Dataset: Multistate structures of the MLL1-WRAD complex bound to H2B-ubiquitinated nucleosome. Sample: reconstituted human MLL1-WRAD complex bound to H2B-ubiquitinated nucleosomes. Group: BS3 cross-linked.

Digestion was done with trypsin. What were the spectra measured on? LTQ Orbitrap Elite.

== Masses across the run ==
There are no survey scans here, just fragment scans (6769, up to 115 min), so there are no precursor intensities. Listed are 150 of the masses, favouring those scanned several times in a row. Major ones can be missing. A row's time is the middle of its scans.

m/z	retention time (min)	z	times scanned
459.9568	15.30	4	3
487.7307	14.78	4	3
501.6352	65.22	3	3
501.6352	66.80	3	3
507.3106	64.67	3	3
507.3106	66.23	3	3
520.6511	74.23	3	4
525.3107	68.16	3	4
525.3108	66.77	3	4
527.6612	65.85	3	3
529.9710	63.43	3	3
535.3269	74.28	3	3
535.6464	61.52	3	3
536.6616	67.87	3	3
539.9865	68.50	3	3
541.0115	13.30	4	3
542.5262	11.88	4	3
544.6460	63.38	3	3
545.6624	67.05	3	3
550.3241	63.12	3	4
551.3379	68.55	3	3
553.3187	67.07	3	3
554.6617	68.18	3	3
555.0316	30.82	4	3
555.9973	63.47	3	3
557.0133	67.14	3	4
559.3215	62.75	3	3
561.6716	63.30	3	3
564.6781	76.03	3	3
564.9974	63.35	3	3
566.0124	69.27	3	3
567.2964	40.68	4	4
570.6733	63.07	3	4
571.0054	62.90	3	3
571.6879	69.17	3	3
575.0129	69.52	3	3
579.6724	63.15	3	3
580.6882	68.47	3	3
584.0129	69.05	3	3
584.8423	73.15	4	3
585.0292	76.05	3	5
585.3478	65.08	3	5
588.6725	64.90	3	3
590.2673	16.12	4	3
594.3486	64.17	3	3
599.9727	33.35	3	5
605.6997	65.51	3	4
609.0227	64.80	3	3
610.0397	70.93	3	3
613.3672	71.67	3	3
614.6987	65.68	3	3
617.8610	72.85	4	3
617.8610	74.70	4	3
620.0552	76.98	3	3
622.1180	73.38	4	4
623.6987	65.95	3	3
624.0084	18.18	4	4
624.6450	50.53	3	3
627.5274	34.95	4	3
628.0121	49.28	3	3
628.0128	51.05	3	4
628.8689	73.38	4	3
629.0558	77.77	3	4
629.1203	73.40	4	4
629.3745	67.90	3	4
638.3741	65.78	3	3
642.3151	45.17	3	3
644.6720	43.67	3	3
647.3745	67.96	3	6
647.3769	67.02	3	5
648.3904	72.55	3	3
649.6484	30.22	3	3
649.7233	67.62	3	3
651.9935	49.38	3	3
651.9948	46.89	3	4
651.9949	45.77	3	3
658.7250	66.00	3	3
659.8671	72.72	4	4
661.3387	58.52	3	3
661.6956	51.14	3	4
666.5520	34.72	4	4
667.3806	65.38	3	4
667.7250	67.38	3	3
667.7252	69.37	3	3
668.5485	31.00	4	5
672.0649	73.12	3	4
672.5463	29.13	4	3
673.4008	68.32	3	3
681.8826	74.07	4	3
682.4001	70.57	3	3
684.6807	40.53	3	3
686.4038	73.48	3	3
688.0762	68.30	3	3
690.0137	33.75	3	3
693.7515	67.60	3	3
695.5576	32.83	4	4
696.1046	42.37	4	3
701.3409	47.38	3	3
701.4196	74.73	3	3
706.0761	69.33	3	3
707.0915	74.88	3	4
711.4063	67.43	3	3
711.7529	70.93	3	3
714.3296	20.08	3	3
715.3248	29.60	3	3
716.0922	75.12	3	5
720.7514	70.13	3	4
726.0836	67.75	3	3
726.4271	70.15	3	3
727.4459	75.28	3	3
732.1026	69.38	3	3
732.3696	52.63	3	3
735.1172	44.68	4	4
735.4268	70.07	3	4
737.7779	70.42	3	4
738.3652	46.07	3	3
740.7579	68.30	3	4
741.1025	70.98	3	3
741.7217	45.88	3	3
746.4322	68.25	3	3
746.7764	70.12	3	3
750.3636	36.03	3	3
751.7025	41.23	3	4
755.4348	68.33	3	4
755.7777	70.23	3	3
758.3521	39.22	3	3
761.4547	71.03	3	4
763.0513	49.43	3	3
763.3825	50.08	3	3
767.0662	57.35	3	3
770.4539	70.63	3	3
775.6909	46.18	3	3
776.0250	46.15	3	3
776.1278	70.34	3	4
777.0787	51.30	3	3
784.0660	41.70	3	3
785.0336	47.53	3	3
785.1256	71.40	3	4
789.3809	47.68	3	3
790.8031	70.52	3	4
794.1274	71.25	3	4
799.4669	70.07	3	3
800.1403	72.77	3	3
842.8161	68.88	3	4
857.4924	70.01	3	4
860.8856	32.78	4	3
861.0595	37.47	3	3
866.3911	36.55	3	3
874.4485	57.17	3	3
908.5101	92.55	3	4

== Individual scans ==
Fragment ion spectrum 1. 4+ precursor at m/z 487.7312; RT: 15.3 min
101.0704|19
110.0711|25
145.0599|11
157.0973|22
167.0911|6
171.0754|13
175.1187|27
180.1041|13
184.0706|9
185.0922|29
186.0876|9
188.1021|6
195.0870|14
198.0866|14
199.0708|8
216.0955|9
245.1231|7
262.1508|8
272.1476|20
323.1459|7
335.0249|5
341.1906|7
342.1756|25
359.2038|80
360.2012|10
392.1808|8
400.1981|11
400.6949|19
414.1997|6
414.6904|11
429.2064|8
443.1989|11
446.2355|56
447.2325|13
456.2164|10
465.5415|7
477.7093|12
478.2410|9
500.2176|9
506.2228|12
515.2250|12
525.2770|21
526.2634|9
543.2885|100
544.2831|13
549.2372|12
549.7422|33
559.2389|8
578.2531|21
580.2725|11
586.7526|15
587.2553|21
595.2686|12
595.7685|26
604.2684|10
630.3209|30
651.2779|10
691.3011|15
Assignments: 175.1187 -> y1 +R, 262.1508 -> y2 +S, 359.2038 -> y3 +P, 180.1041 -> y3++, 446.2355 -> y4 +S, 543.2885 -> y5 +P, 272.1476 -> y5++, 630.3209 -> y6 +S, 216.0955 -> b2 +QS, 595.7685 -> b13++, 245.1231 -> y2-NH3, 341.1906 -> y3-H2O, 342.1756 -> y3-NH3, 429.2064 -> y4-NH3, 525.2770 -> y5-H2O, 526.2634 -> y5-NH3, 198.0866 -> b2-H2O, 199.0708 -> b2-NH3, 414.6904 -> b8-NH3++, 443.1989 -> b9-NH3++, 515.2250 -> b11-NH3++, 587.2553 -> b13-NH3++, 651.2779 -> b14-NH3++, 101.0704 -> a1, 188.1021 -> a2, 145.0599 -> internal-GS, 157.0973 -> internal-SP-CO, 167.0911 -> internal-GH-CO, 185.0922 -> internal-SP, 186.0876 -> internal-GQ, 195.0870 -> internal-GH, 323.1459 -> internal-HGQ, 110.0711 -> H immonium
Likeliest peptide: QSLGHGQHGSGSGQSPSPSR (confidence 0.99)
From: Hornerin (HRNR, Q86YZ3), a common contaminant

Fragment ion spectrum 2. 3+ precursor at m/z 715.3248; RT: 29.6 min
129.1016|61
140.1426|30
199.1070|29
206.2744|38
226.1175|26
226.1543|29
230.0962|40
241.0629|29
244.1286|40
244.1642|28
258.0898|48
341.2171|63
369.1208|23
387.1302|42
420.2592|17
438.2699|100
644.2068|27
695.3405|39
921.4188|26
Assignments: 244.1642 -> y2 +PK, 341.2171 -> y3 +P, 438.2699 -> y4 +P, 258.0898 -> b2 +C[+57.0215]P, 387.1302 -> b3 +E, 644.2068 -> b5 +PC[+57.0215], 129.1016 -> y1-H2O, 226.1543 -> y2-H2O, 420.2592 -> y4-H2O, 369.1208 -> b3-H2O, 230.0962 -> a2
Likeliest peptide: C[+57.0215]PEPC[+57.0215]PPPKC[+57.0215]PEPC[+57.0215]PPPK (confidence 0.90)
From: Small proline-rich protein 2A (SPRR2A, P35326) (or a close relative)

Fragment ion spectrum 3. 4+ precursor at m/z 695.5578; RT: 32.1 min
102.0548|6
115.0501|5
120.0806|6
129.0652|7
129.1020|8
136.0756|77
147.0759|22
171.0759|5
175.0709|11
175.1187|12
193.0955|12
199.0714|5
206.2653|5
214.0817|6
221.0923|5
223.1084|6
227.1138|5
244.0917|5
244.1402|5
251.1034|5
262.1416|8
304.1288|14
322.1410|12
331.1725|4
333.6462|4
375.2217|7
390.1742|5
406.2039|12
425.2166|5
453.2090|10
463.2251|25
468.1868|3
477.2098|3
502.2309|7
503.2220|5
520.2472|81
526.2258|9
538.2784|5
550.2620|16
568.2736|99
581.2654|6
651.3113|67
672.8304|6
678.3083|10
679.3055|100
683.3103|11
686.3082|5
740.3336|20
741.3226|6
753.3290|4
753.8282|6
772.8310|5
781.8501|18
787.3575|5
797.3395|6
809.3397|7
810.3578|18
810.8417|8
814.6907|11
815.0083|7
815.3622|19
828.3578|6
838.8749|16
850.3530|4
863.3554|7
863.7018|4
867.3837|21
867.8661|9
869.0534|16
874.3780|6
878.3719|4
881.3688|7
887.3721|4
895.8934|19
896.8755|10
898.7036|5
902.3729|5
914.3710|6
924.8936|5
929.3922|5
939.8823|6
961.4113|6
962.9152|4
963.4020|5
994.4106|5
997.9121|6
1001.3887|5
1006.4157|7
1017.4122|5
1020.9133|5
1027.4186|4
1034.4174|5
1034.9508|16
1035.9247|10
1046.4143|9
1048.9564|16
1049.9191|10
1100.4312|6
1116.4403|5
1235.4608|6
Assignments: 175.1187 -> y1 +R, 406.2039 -> y4 +GSS, 463.2251 -> y5 +G, 520.2472 -> y6 +G, 683.3103 -> y7 +Y, 740.3336 -> y8 +G, 753.3290 -> y16++, 781.8501 -> y17++ +G, 810.3578 -> y18++ +G, 838.8749 -> y19++ +G, 867.3837 -> y20++ +G, 895.8934 -> y21++ +G, 814.6907 -> y27+++, 869.0534 -> y28+++ +Y, 175.0709 -> b2 +SS, 581.2654 -> b5 +YSR, 815.3622 -> b7 +FS, 772.8310 -> b17++, 1048.9564 -> b23++, 244.1402 -> y2-H2O, 331.1725 -> y3-H2O, 223.1084 -> y5-H2O++, 502.2309 -> y6-H2O, 503.2220 -> y6-NH3, 333.6462 -> y7-NH3++, 809.3397 -> y9-H2O, 887.3721 -> y21-NH3++, 881.3688 -> b19-NH3++, 924.8936 -> b20-NH3++, 147.0759 -> a2, 115.0501 -> internal-GG, 193.0955 -> internal-GY-CO, 221.0923 -> internal-GY, 251.1034 -> internal-SY, 304.1288 -> internal-FSS-H2O, 322.1410 -> internal-FSS, 120.0806 -> F immonium, 136.0756 -> Y immonium, 753.8282 -> y16++ isotope
Likeliest peptide: SSYSRFSSSGGGGGGGRFSSSSGYGGGSSR (confidence 0.99)
From: Keratin, type I cytoskeletal 9 (KRT9, P35527) (or a close relative), a common contaminant

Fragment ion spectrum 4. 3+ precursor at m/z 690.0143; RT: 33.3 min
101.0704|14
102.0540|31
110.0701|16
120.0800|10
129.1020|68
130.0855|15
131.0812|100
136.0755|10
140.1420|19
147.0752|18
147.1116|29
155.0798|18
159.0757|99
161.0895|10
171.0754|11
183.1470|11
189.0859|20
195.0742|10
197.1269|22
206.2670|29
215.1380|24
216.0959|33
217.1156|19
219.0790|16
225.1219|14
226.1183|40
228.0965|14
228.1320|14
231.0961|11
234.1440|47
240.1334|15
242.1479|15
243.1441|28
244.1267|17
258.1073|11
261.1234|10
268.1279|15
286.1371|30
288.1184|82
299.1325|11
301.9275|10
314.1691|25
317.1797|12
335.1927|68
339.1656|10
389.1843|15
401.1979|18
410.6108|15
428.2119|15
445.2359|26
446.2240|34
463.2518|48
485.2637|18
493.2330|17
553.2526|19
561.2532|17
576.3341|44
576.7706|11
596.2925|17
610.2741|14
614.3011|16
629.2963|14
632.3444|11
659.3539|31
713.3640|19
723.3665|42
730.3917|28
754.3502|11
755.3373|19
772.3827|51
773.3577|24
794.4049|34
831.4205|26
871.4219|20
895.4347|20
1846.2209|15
Assignments: 147.1116 -> y1 +K, 234.1440 -> y2 +S, 335.1927 -> y3 +T, 463.2518 -> y4 +Q, 576.3341 -> y5 +I, 723.3665 -> y6 +M[+15.9949], 794.4049 -> y7 +A, 159.0757 -> b2 +SA, 288.1184 -> b3 +E, 401.1979 -> b4 +L, 772.3827 -> b7 +NKE, 129.1020 -> y1-H2O, 130.0855 -> y1-NH3, 217.1156 -> y2-NH3, 317.1797 -> y3-H2O, 445.2359 -> y4-H2O, 446.2240 -> y4-NH3, 629.2963 -> b12-NH3++, 131.0812 -> a2, 171.0754 -> internal-ST-H2O, 189.0859 -> internal-ST, 216.0959 -> internal-TN, 219.0790 -> internal-AM[+15.9949], 228.1320 -> internal-LN, 242.1479 -> internal-IQ, 243.1441 -> internal-NK, 261.1234 -> internal-M[+15.9949]I, 314.1691 -> internal-AEL, 389.1843 -> internal-M[+15.9949]IQ, 428.2119 -> internal-AELN, 101.0704 -> Q immonium, 102.0540 -> E immonium
Likeliest peptide: SAELNKEVSTNTAM[+15.9949]IQTSK (confidence 0.99)
From: Keratin, type I cytoskeletal 13 (KRT13, P13646) (or a close relative), a common contaminant

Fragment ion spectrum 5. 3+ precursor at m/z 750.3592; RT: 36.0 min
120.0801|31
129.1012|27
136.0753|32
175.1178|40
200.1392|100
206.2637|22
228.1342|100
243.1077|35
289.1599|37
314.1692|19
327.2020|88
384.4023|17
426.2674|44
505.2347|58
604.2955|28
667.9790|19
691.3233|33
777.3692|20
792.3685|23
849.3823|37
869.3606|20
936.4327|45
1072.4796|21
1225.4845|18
Assignments: 175.1178 -> y1 +R, 289.1599 -> y2 +N, 505.2347 -> y4 +SE, 604.2955 -> y5 +V, 691.3233 -> y6 +S, 792.3685 -> y7 +T, 936.4327 -> y9 +SG, 228.1342 -> b2 +NL, 327.2020 -> b3 +V, 426.2674 -> b4 +V, 200.1392 -> a2, 243.1077 -> internal-NQ
Likeliest peptide: NLVVVNQQESSDSGTSVSENR (confidence 0.90)
From: E3 ubiquitin-protein ligase Mdm2 (MDM2, Q00987)

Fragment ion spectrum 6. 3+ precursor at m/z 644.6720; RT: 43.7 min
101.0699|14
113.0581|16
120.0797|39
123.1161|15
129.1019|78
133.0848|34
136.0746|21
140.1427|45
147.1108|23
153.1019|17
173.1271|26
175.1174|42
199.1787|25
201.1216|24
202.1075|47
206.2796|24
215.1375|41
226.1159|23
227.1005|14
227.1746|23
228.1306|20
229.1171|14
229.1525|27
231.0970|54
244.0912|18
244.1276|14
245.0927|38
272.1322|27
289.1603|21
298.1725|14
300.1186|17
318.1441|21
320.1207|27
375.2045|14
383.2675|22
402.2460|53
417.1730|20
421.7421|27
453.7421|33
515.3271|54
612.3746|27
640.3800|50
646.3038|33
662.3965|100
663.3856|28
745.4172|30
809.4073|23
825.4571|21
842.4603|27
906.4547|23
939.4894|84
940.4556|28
Assignments: 175.1174 -> y1 +R, 289.1603 -> y2 +N, 402.2460 -> y3 +I, 515.3271 -> y4 +I, 662.3965 -> y5 +F, 453.7421 -> y7++ +PM[+15.9949], 227.1746 -> b2 +II, 640.3800 -> b5 +RQE, 939.4894 -> b8 +PSD, 272.1322 -> y2-NH3, 199.1787 -> a2, 300.1186 -> internal-PSD, 101.0699 -> Q immonium, 120.0797 -> F immonium
Likeliest peptide: IIRQEPSDSPM[+15.9949]FIINR (confidence 0.98)
From: Desmoglein-1 (DSG1, Q02413), a common contaminant

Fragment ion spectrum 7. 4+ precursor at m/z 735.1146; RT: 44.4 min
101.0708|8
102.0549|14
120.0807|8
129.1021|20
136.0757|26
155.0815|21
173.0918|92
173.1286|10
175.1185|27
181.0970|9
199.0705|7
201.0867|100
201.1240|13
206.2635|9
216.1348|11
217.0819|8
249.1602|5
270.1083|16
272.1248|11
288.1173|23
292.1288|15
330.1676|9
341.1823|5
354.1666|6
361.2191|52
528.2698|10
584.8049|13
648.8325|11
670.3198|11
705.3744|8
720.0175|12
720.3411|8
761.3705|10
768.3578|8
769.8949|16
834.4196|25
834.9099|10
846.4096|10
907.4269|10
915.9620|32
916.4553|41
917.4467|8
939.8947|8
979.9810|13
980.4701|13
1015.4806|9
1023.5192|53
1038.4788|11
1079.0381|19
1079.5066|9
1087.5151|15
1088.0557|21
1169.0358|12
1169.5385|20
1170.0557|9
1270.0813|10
Assignments: 175.1185 -> y1 +R, 361.2191 -> y3 +SV, 670.3198 -> y6 +HGD, 528.2698 -> y10++, 584.8049 -> y11++ +I, 648.8325 -> y12++ +Q, 705.3744 -> y13++ +L, 769.8949 -> y14++ +E, 834.4196 -> y15++ +E, 915.9620 -> y16++ +Y, 1023.5192 -> y18++ +SK, 201.0867 -> b2 +AE, 272.1248 -> b3 +A, 907.4269 -> y16-NH3++, 1079.0381 -> y19-NH3++, 173.0918 -> a2, 173.1286 -> internal-SL-CO, 199.0705 -> internal-ES-H2O, 201.1240 -> internal-SL, 216.1348 -> internal-SK, 217.0819 -> internal-ES, 270.1083 -> internal-AES-H2O, 288.1173 -> internal-AES, 292.1288 -> internal-YQ, 330.1676 -> internal-ESL, 101.0708 -> Q immonium, 102.0549 -> E immonium, 136.0757 -> Y immonium, 916.4553 -> y16++ isotope
Likeliest peptide: AEAESLYQSKYEELQITAGRHGDSVR (confidence 0.99)
From: Keratin, type II cytoskeletal 1 (KRT1, P04264) (or a close relative), a common contaminant

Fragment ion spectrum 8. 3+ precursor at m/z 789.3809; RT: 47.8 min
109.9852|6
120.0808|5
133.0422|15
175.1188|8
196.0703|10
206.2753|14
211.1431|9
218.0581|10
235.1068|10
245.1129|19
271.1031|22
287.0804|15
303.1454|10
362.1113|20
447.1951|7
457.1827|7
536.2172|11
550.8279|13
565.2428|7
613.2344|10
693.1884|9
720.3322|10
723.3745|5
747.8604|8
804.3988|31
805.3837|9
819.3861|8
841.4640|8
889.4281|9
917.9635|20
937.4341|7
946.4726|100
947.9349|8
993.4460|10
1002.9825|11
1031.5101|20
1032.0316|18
Assignments: 175.1188 -> y1 +R, 536.2172 -> y5, 720.3322 -> y7 +LA, 804.3988 -> y17++, 917.9635 -> y20++ +GGI, 946.4726 -> y21++ +G, 1031.5101 -> y23++ +GI, 362.1113 -> b4, 889.4281 -> y9-NH3, 287.0804 -> b3-H2O, 457.1827 -> b5-H2O, 218.0581 -> internal-C[+57.0215]G, 133.0422 -> C(cam) immonium
Likeliest peptide: GSC[+57.0215]GIGGGIGGGSSRISSVLAGGSC[+57.0215]R (confidence 0.90)
From: Keratin, type I cytoskeletal 14 (KRT14, P02533) (or a close relative), a common contaminant

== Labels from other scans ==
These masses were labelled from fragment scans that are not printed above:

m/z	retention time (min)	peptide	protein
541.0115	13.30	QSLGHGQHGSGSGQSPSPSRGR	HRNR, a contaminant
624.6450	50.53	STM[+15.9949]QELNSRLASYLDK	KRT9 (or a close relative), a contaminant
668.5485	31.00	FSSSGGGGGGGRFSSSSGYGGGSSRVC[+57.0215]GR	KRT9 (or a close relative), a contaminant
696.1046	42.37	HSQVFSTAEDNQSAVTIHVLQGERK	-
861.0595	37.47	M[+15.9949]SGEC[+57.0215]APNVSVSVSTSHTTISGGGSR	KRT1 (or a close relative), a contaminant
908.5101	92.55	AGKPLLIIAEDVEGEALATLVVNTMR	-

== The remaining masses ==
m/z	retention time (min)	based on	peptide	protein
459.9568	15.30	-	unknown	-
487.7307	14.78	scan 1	QSLGHGQHGSGSGQSPSPSR	HRNR, a contaminant
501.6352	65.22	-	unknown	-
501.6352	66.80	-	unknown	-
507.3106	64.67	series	likely a PEG-type polymer or detergent, in a series 44.026 Da apart in neutral mass	-
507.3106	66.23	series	likely a PEG-type polymer or detergent, in a series 44.026 Da apart in neutral mass	-
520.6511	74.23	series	likely a PEG-type polymer or detergent, in a series 44.026 Da apart in neutral mass	-
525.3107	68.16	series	likely a PEG-type polymer or detergent, in a series 44.026 Da apart in neutral mass	-
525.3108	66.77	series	likely a PEG-type polymer or detergent, in a series 44.026 Da apart in neutral mass	-
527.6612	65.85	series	likely a PEG-type polymer or detergent, in a series 44.026 Da apart in neutral mass	-
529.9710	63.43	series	likely a PEG-type polymer or detergent, in a series 44.026 Da apart in neutral mass	-
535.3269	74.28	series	likely a PEG-type polymer or detergent, in a series 44.026 Da apart in neutral mass	-
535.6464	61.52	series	likely a PEG-type polymer or detergent, in a series 44.026 Da apart in neutral mass	-
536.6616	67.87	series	likely a PEG-type polymer or detergent, in a series 44.026 Da apart in neutral mass	-
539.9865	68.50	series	likely a PEG-type polymer or detergent, in a series 44.026 Da apart in neutral mass	-
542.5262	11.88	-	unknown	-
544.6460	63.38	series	likely a PEG-type polymer or detergent, in a series 44.026 Da apart in neutral mass	-
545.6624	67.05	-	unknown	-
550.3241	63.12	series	likely a PEG-type polymer or detergent, in a series 44.026 Da apart in neutral mass	-
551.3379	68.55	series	likely a PEG-type polymer or detergent, in a series 44.026 Da apart in neutral mass	-
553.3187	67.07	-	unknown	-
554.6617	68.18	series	likely a PEG-type polymer or detergent, in a series 44.026 Da apart in neutral mass	-
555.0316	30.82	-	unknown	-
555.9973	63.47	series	likely a PEG-type polymer or detergent, in a series 44.026 Da apart in neutral mass	-
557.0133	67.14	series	likely a PEG-type polymer or detergent, in a series 44.026 Da apart in neutral mass	-
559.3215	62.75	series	likely a PEG-type polymer or detergent, in a series 44.026 Da apart in neutral mass	-
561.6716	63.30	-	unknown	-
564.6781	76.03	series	likely a PEG-type polymer or detergent, in a series 44.026 Da apart in neutral mass	-
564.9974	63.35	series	likely a PEG-type polymer or detergent, in a series 44.026 Da apart in neutral mass	-
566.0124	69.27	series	likely a PEG-type polymer or detergent, in a series 44.026 Da apart in neutral mass	-
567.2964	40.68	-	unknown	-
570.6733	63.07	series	likely a PEG-type polymer or detergent, in a series 44.026 Da apart in neutral mass	-
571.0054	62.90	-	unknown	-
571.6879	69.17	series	likely a PEG-type polymer or detergent, in a series 44.026 Da apart in neutral mass	-
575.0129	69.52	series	likely a PEG-type polymer or detergent, in a series 44.026 Da apart in neutral mass	-
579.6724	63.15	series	likely a PEG-type polymer or detergent, in a series 44.026 Da apart in neutral mass	-
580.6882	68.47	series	likely a PEG-type polymer or detergent, in a series 44.026 Da apart in neutral mass	-
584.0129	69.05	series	likely a PEG-type polymer or detergent, in a series 44.026 Da apart in neutral mass	-
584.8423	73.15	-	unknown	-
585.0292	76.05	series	likely a PEG-type polymer or detergent, in a series 44.026 Da apart in neutral mass	-
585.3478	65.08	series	likely a PEG-type polymer or detergent, in a series 44.026 Da apart in neutral mass	-
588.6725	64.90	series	likely a PEG-type polymer or detergent, in a series 44.026 Da apart in neutral mass	-
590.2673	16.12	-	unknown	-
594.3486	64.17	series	likely a PEG-type polymer or detergent, in a series 44.026 Da apart in neutral mass	-
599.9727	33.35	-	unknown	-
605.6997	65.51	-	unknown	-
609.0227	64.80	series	likely a PEG-type polymer or detergent, in a series 44.026 Da apart in neutral mass	-
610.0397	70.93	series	likely a PEG-type polymer or detergent, in a series 44.026 Da apart in neutral mass	-
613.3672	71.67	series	likely a PEG-type polymer or detergent, in a series 44.026 Da apart in neutral mass	-
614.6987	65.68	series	likely a PEG-type polymer or detergent, in a series 44.026 Da apart in neutral mass	-
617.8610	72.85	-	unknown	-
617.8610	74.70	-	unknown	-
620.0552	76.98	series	likely a PEG-type polymer or detergent, in a series 44.026 Da apart in neutral mass	-
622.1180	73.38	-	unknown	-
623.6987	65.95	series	likely a PEG-type polymer or detergent, in a series 44.026 Da apart in neutral mass	-
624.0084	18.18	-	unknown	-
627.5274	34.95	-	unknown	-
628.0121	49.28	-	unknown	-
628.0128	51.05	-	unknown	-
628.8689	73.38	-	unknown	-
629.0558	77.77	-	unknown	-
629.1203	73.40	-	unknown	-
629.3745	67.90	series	likely a PEG-type polymer or detergent, in a series 44.026 Da apart in neutral mass	-
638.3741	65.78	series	likely a PEG-type polymer or detergent, in a series 44.026 Da apart in neutral mass	-
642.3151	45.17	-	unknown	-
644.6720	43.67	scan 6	IIRQEPSDSPM[+15.9949]FIINR	DSG1, a contaminant
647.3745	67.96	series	likely a PEG-type polymer or detergent, in a series 44.026 Da apart in neutral mass	-
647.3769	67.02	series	likely a PEG-type polymer or detergent, in a series 44.026 Da apart in neutral mass	-
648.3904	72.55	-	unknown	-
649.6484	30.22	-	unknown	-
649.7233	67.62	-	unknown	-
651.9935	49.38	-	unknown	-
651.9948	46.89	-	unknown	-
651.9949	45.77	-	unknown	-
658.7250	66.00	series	likely a PEG-type polymer or detergent, in a series 44.026 Da apart in neutral mass	-
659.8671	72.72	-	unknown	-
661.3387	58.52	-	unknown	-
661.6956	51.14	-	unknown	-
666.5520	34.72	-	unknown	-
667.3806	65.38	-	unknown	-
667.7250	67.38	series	likely a PEG-type polymer or detergent, in a series 44.026 Da apart in neutral mass	-
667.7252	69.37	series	likely a PEG-type polymer or detergent, in a series 44.026 Da apart in neutral mass	-
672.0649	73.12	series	likely a PEG-type polymer or detergent, in a series 44.026 Da apart in neutral mass	-
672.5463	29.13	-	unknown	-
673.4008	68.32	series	likely a PEG-type polymer or detergent, in a series 44.026 Da apart in neutral mass	-
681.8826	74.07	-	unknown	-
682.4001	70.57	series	likely a PEG-type polymer or detergent, in a series 44.026 Da apart in neutral mass	-
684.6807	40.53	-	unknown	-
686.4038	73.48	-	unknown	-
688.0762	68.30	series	likely a PEG-type polymer or detergent, in a series 44.026 Da apart in neutral mass	-
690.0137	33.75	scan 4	SAELNKEVSTNTAM[+15.9949]IQTSK	KRT13 (or a close relative), a contaminant
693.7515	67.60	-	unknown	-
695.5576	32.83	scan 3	SSYSRFSSSGGGGGGGRFSSSSGYGGGSSR	KRT9 (or a close relative), a contaminant
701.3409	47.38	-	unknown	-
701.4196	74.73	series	likely a PEG-type polymer or detergent, in a series 44.026 Da apart in neutral mass	-
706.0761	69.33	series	likely a PEG-type polymer or detergent, in a series 44.026 Da apart in neutral mass	-
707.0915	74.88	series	likely a PEG-type polymer or detergent, in a series 44.026 Da apart in neutral mass	-
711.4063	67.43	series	likely a PEG-type polymer or detergent, in a series 44.026 Da apart in neutral mass	-
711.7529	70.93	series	likely a PEG-type polymer or detergent, in a series 44.026 Da apart in neutral mass	-
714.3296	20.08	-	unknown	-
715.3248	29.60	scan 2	C[+57.0215]PEPC[+57.0215]PPPKC[+57.0215]PEPC[+57.0215]PPPK	SPRR2A (or a close relative)
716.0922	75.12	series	likely a PEG-type polymer or detergent, in a series 44.026 Da apart in neutral mass	-
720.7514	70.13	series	likely a PEG-type polymer or detergent, in a series 44.026 Da apart in neutral mass	-
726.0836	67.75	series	likely a PEG-type polymer or detergent, in a series 44.026 Da apart in neutral mass	-
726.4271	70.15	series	likely a PEG-type polymer or detergent, in a series 44.026 Da apart in neutral mass	-
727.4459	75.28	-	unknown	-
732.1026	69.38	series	likely a PEG-type polymer or detergent, in a series 44.026 Da apart in neutral mass	-
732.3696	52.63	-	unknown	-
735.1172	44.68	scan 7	AEAESLYQSKYEELQITAGRHGDSVR	KRT1 (or a close relative), a contaminant
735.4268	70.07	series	likely a PEG-type polymer or detergent, in a series 44.026 Da apart in neutral mass	-
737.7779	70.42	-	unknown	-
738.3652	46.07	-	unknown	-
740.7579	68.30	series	likely a PEG-type polymer or detergent, in a series 44.026 Da apart in neutral mass	-
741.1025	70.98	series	likely a PEG-type polymer or detergent, in a series 44.026 Da apart in neutral mass	-
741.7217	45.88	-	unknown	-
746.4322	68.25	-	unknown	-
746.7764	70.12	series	likely a PEG-type polymer or detergent, in a series 44.026 Da apart in neutral mass	-
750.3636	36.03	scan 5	NLVVVNQQESSDSGTSVSENR	MDM2
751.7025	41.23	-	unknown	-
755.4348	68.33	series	likely a PEG-type polymer or detergent, in a series 44.026 Da apart in neutral mass	-
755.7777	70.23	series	likely a PEG-type polymer or detergent, in a series 44.026 Da apart in neutral mass	-
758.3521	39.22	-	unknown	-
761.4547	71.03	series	likely a PEG-type polymer or detergent, in a series 44.026 Da apart in neutral mass	-
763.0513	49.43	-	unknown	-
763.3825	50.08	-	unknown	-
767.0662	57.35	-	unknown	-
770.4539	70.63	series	likely a PEG-type polymer or detergent, in a series 44.026 Da apart in neutral mass	-
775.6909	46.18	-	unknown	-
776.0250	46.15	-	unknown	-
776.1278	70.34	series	likely a PEG-type polymer or detergent, in a series 44.026 Da apart in neutral mass	-
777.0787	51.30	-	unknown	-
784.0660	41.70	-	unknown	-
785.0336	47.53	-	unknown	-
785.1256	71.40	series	likely a PEG-type polymer or detergent, in a series 44.026 Da apart in neutral mass	-
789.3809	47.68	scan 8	GSC[+57.0215]GIGGGIGGGSSRISSVLAGGSC[+57.0215]R	KRT14 (or a close relative), a contaminant
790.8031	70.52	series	likely a PEG-type polymer or detergent, in a series 44.026 Da apart in neutral mass	-
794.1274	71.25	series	likely a PEG-type polymer or detergent, in a series 44.026 Da apart in neutral mass	-
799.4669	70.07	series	likely a PEG-type polymer or detergent, in a series 44.026 Da apart in neutral mass	-
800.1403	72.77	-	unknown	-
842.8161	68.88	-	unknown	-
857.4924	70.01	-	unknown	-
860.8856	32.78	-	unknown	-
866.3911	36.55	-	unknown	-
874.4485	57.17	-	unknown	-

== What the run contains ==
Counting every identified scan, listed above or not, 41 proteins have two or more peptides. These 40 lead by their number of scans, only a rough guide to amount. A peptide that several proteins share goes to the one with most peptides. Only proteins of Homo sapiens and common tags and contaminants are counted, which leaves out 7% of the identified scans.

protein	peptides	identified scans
Keratin, type II cytoskeletal 1 (KRT1, P04264), a common contaminant	22	71
Keratin, type I cytoskeletal 9 (KRT9, P35527), a common contaminant	26	50
Hornerin (HRNR, Q86YZ3), a common contaminant	28	40
Desmoplakin (DSP, P15924)	17	21
Keratin, type II cytoskeletal 2 epidermal (KRT2, P35908), a common contaminant	17	21
Desmoglein-1 (DSG1, Q02413), a common contaminant	9	15
Keratin, type I cytoskeletal 14 (KRT14, P02533), a common contaminant	9	14
Keratin, type II cytoskeletal 5 (KRT5, P13647), a common contaminant	11	13
Filaggrin-2 (FLG2, Q5D862), a common contaminant	10	12
Keratin, type I cytoskeletal 10 (KRT10, P13645), a common contaminant	10	11
Keratin, type II cytoskeletal 6A (KRT6A, P02538) (or a close relative), a common contaminant	9	9
Keratinocyte proline-rich protein (KPRP, Q5T749), a common contaminant	6	8
Desmocollin-1 (DSC1, Q08554), a common contaminant	6	7
Albumin (ALB, P02768)	6	7
Keratin, type I cytoskeletal 16 (KRT16, P08779), a common contaminant	6	7
Fatty acid-binding protein 5 (FABP5, Q01469)	2	7
Actin, cytoplasmic 2 (ACTG1, P63261) (or a close relative)	5	6
Suprabasin (SBSN, Q6UWP8)	5	6
Cellular tumor antigen p53 (TP53, P04637)	5	6
E3 ubiquitin-protein ligase Mdm2 (MDM2, Q00987)	4	6
Protein S100-A8 (S100A8, P05109)	4	4
Cathepsin D (CTSD, P07339)	3	4
Zinc-alpha-2-glycoprotein (AZGP1, P25311)	3	4
Small proline-rich protein 2A (SPRR2A, P35326) (or a close relative)	2	4
Heat shock protein beta-1 (HSPB1, P04792)	2	4
Serpin B3 (SERPINB3, P29508)	3	3
Calmodulin-like protein 5 (CALML5, Q9NZT1), a common contaminant	3	3
Keratin, type I cytoskeletal 17 (KRT17, Q04695), a common contaminant	3	3
Cathepsin B (CTSB, P07858)	3	3
Filaggrin (FLG, P20930), a common contaminant	3	3
Protein-glutamine gamma-glutamyltransferase E (TGM3, Q08188)	2	3
Keratin, type I cytoskeletal 13 (KRT13, P13646), a common contaminant	2	3
Secreted Ly-6/uPAR-related protein 1 (SLURP1, P55000)	2	3
Keratin, type II cytoskeletal 80 (KRT80, Q6KB66), a common contaminant	2	3
Glyceraldehyde-3-phosphate dehydrogenase (GAPDH, P04406)	2	2
Lysozyme C (LYZ, P61626)	2	2
Keratin, type II cuticular Hb6 (KRT86, O43790), a common contaminant	2	2
Superoxide dismutase [Cu-Zn] (SOD1, P00441)	2	2
Dermcidin (DCD, P81605), a common contaminant	2	2
Keratin, type II cytoskeletal 4 (KRT4, P19013), a common contaminant	2	2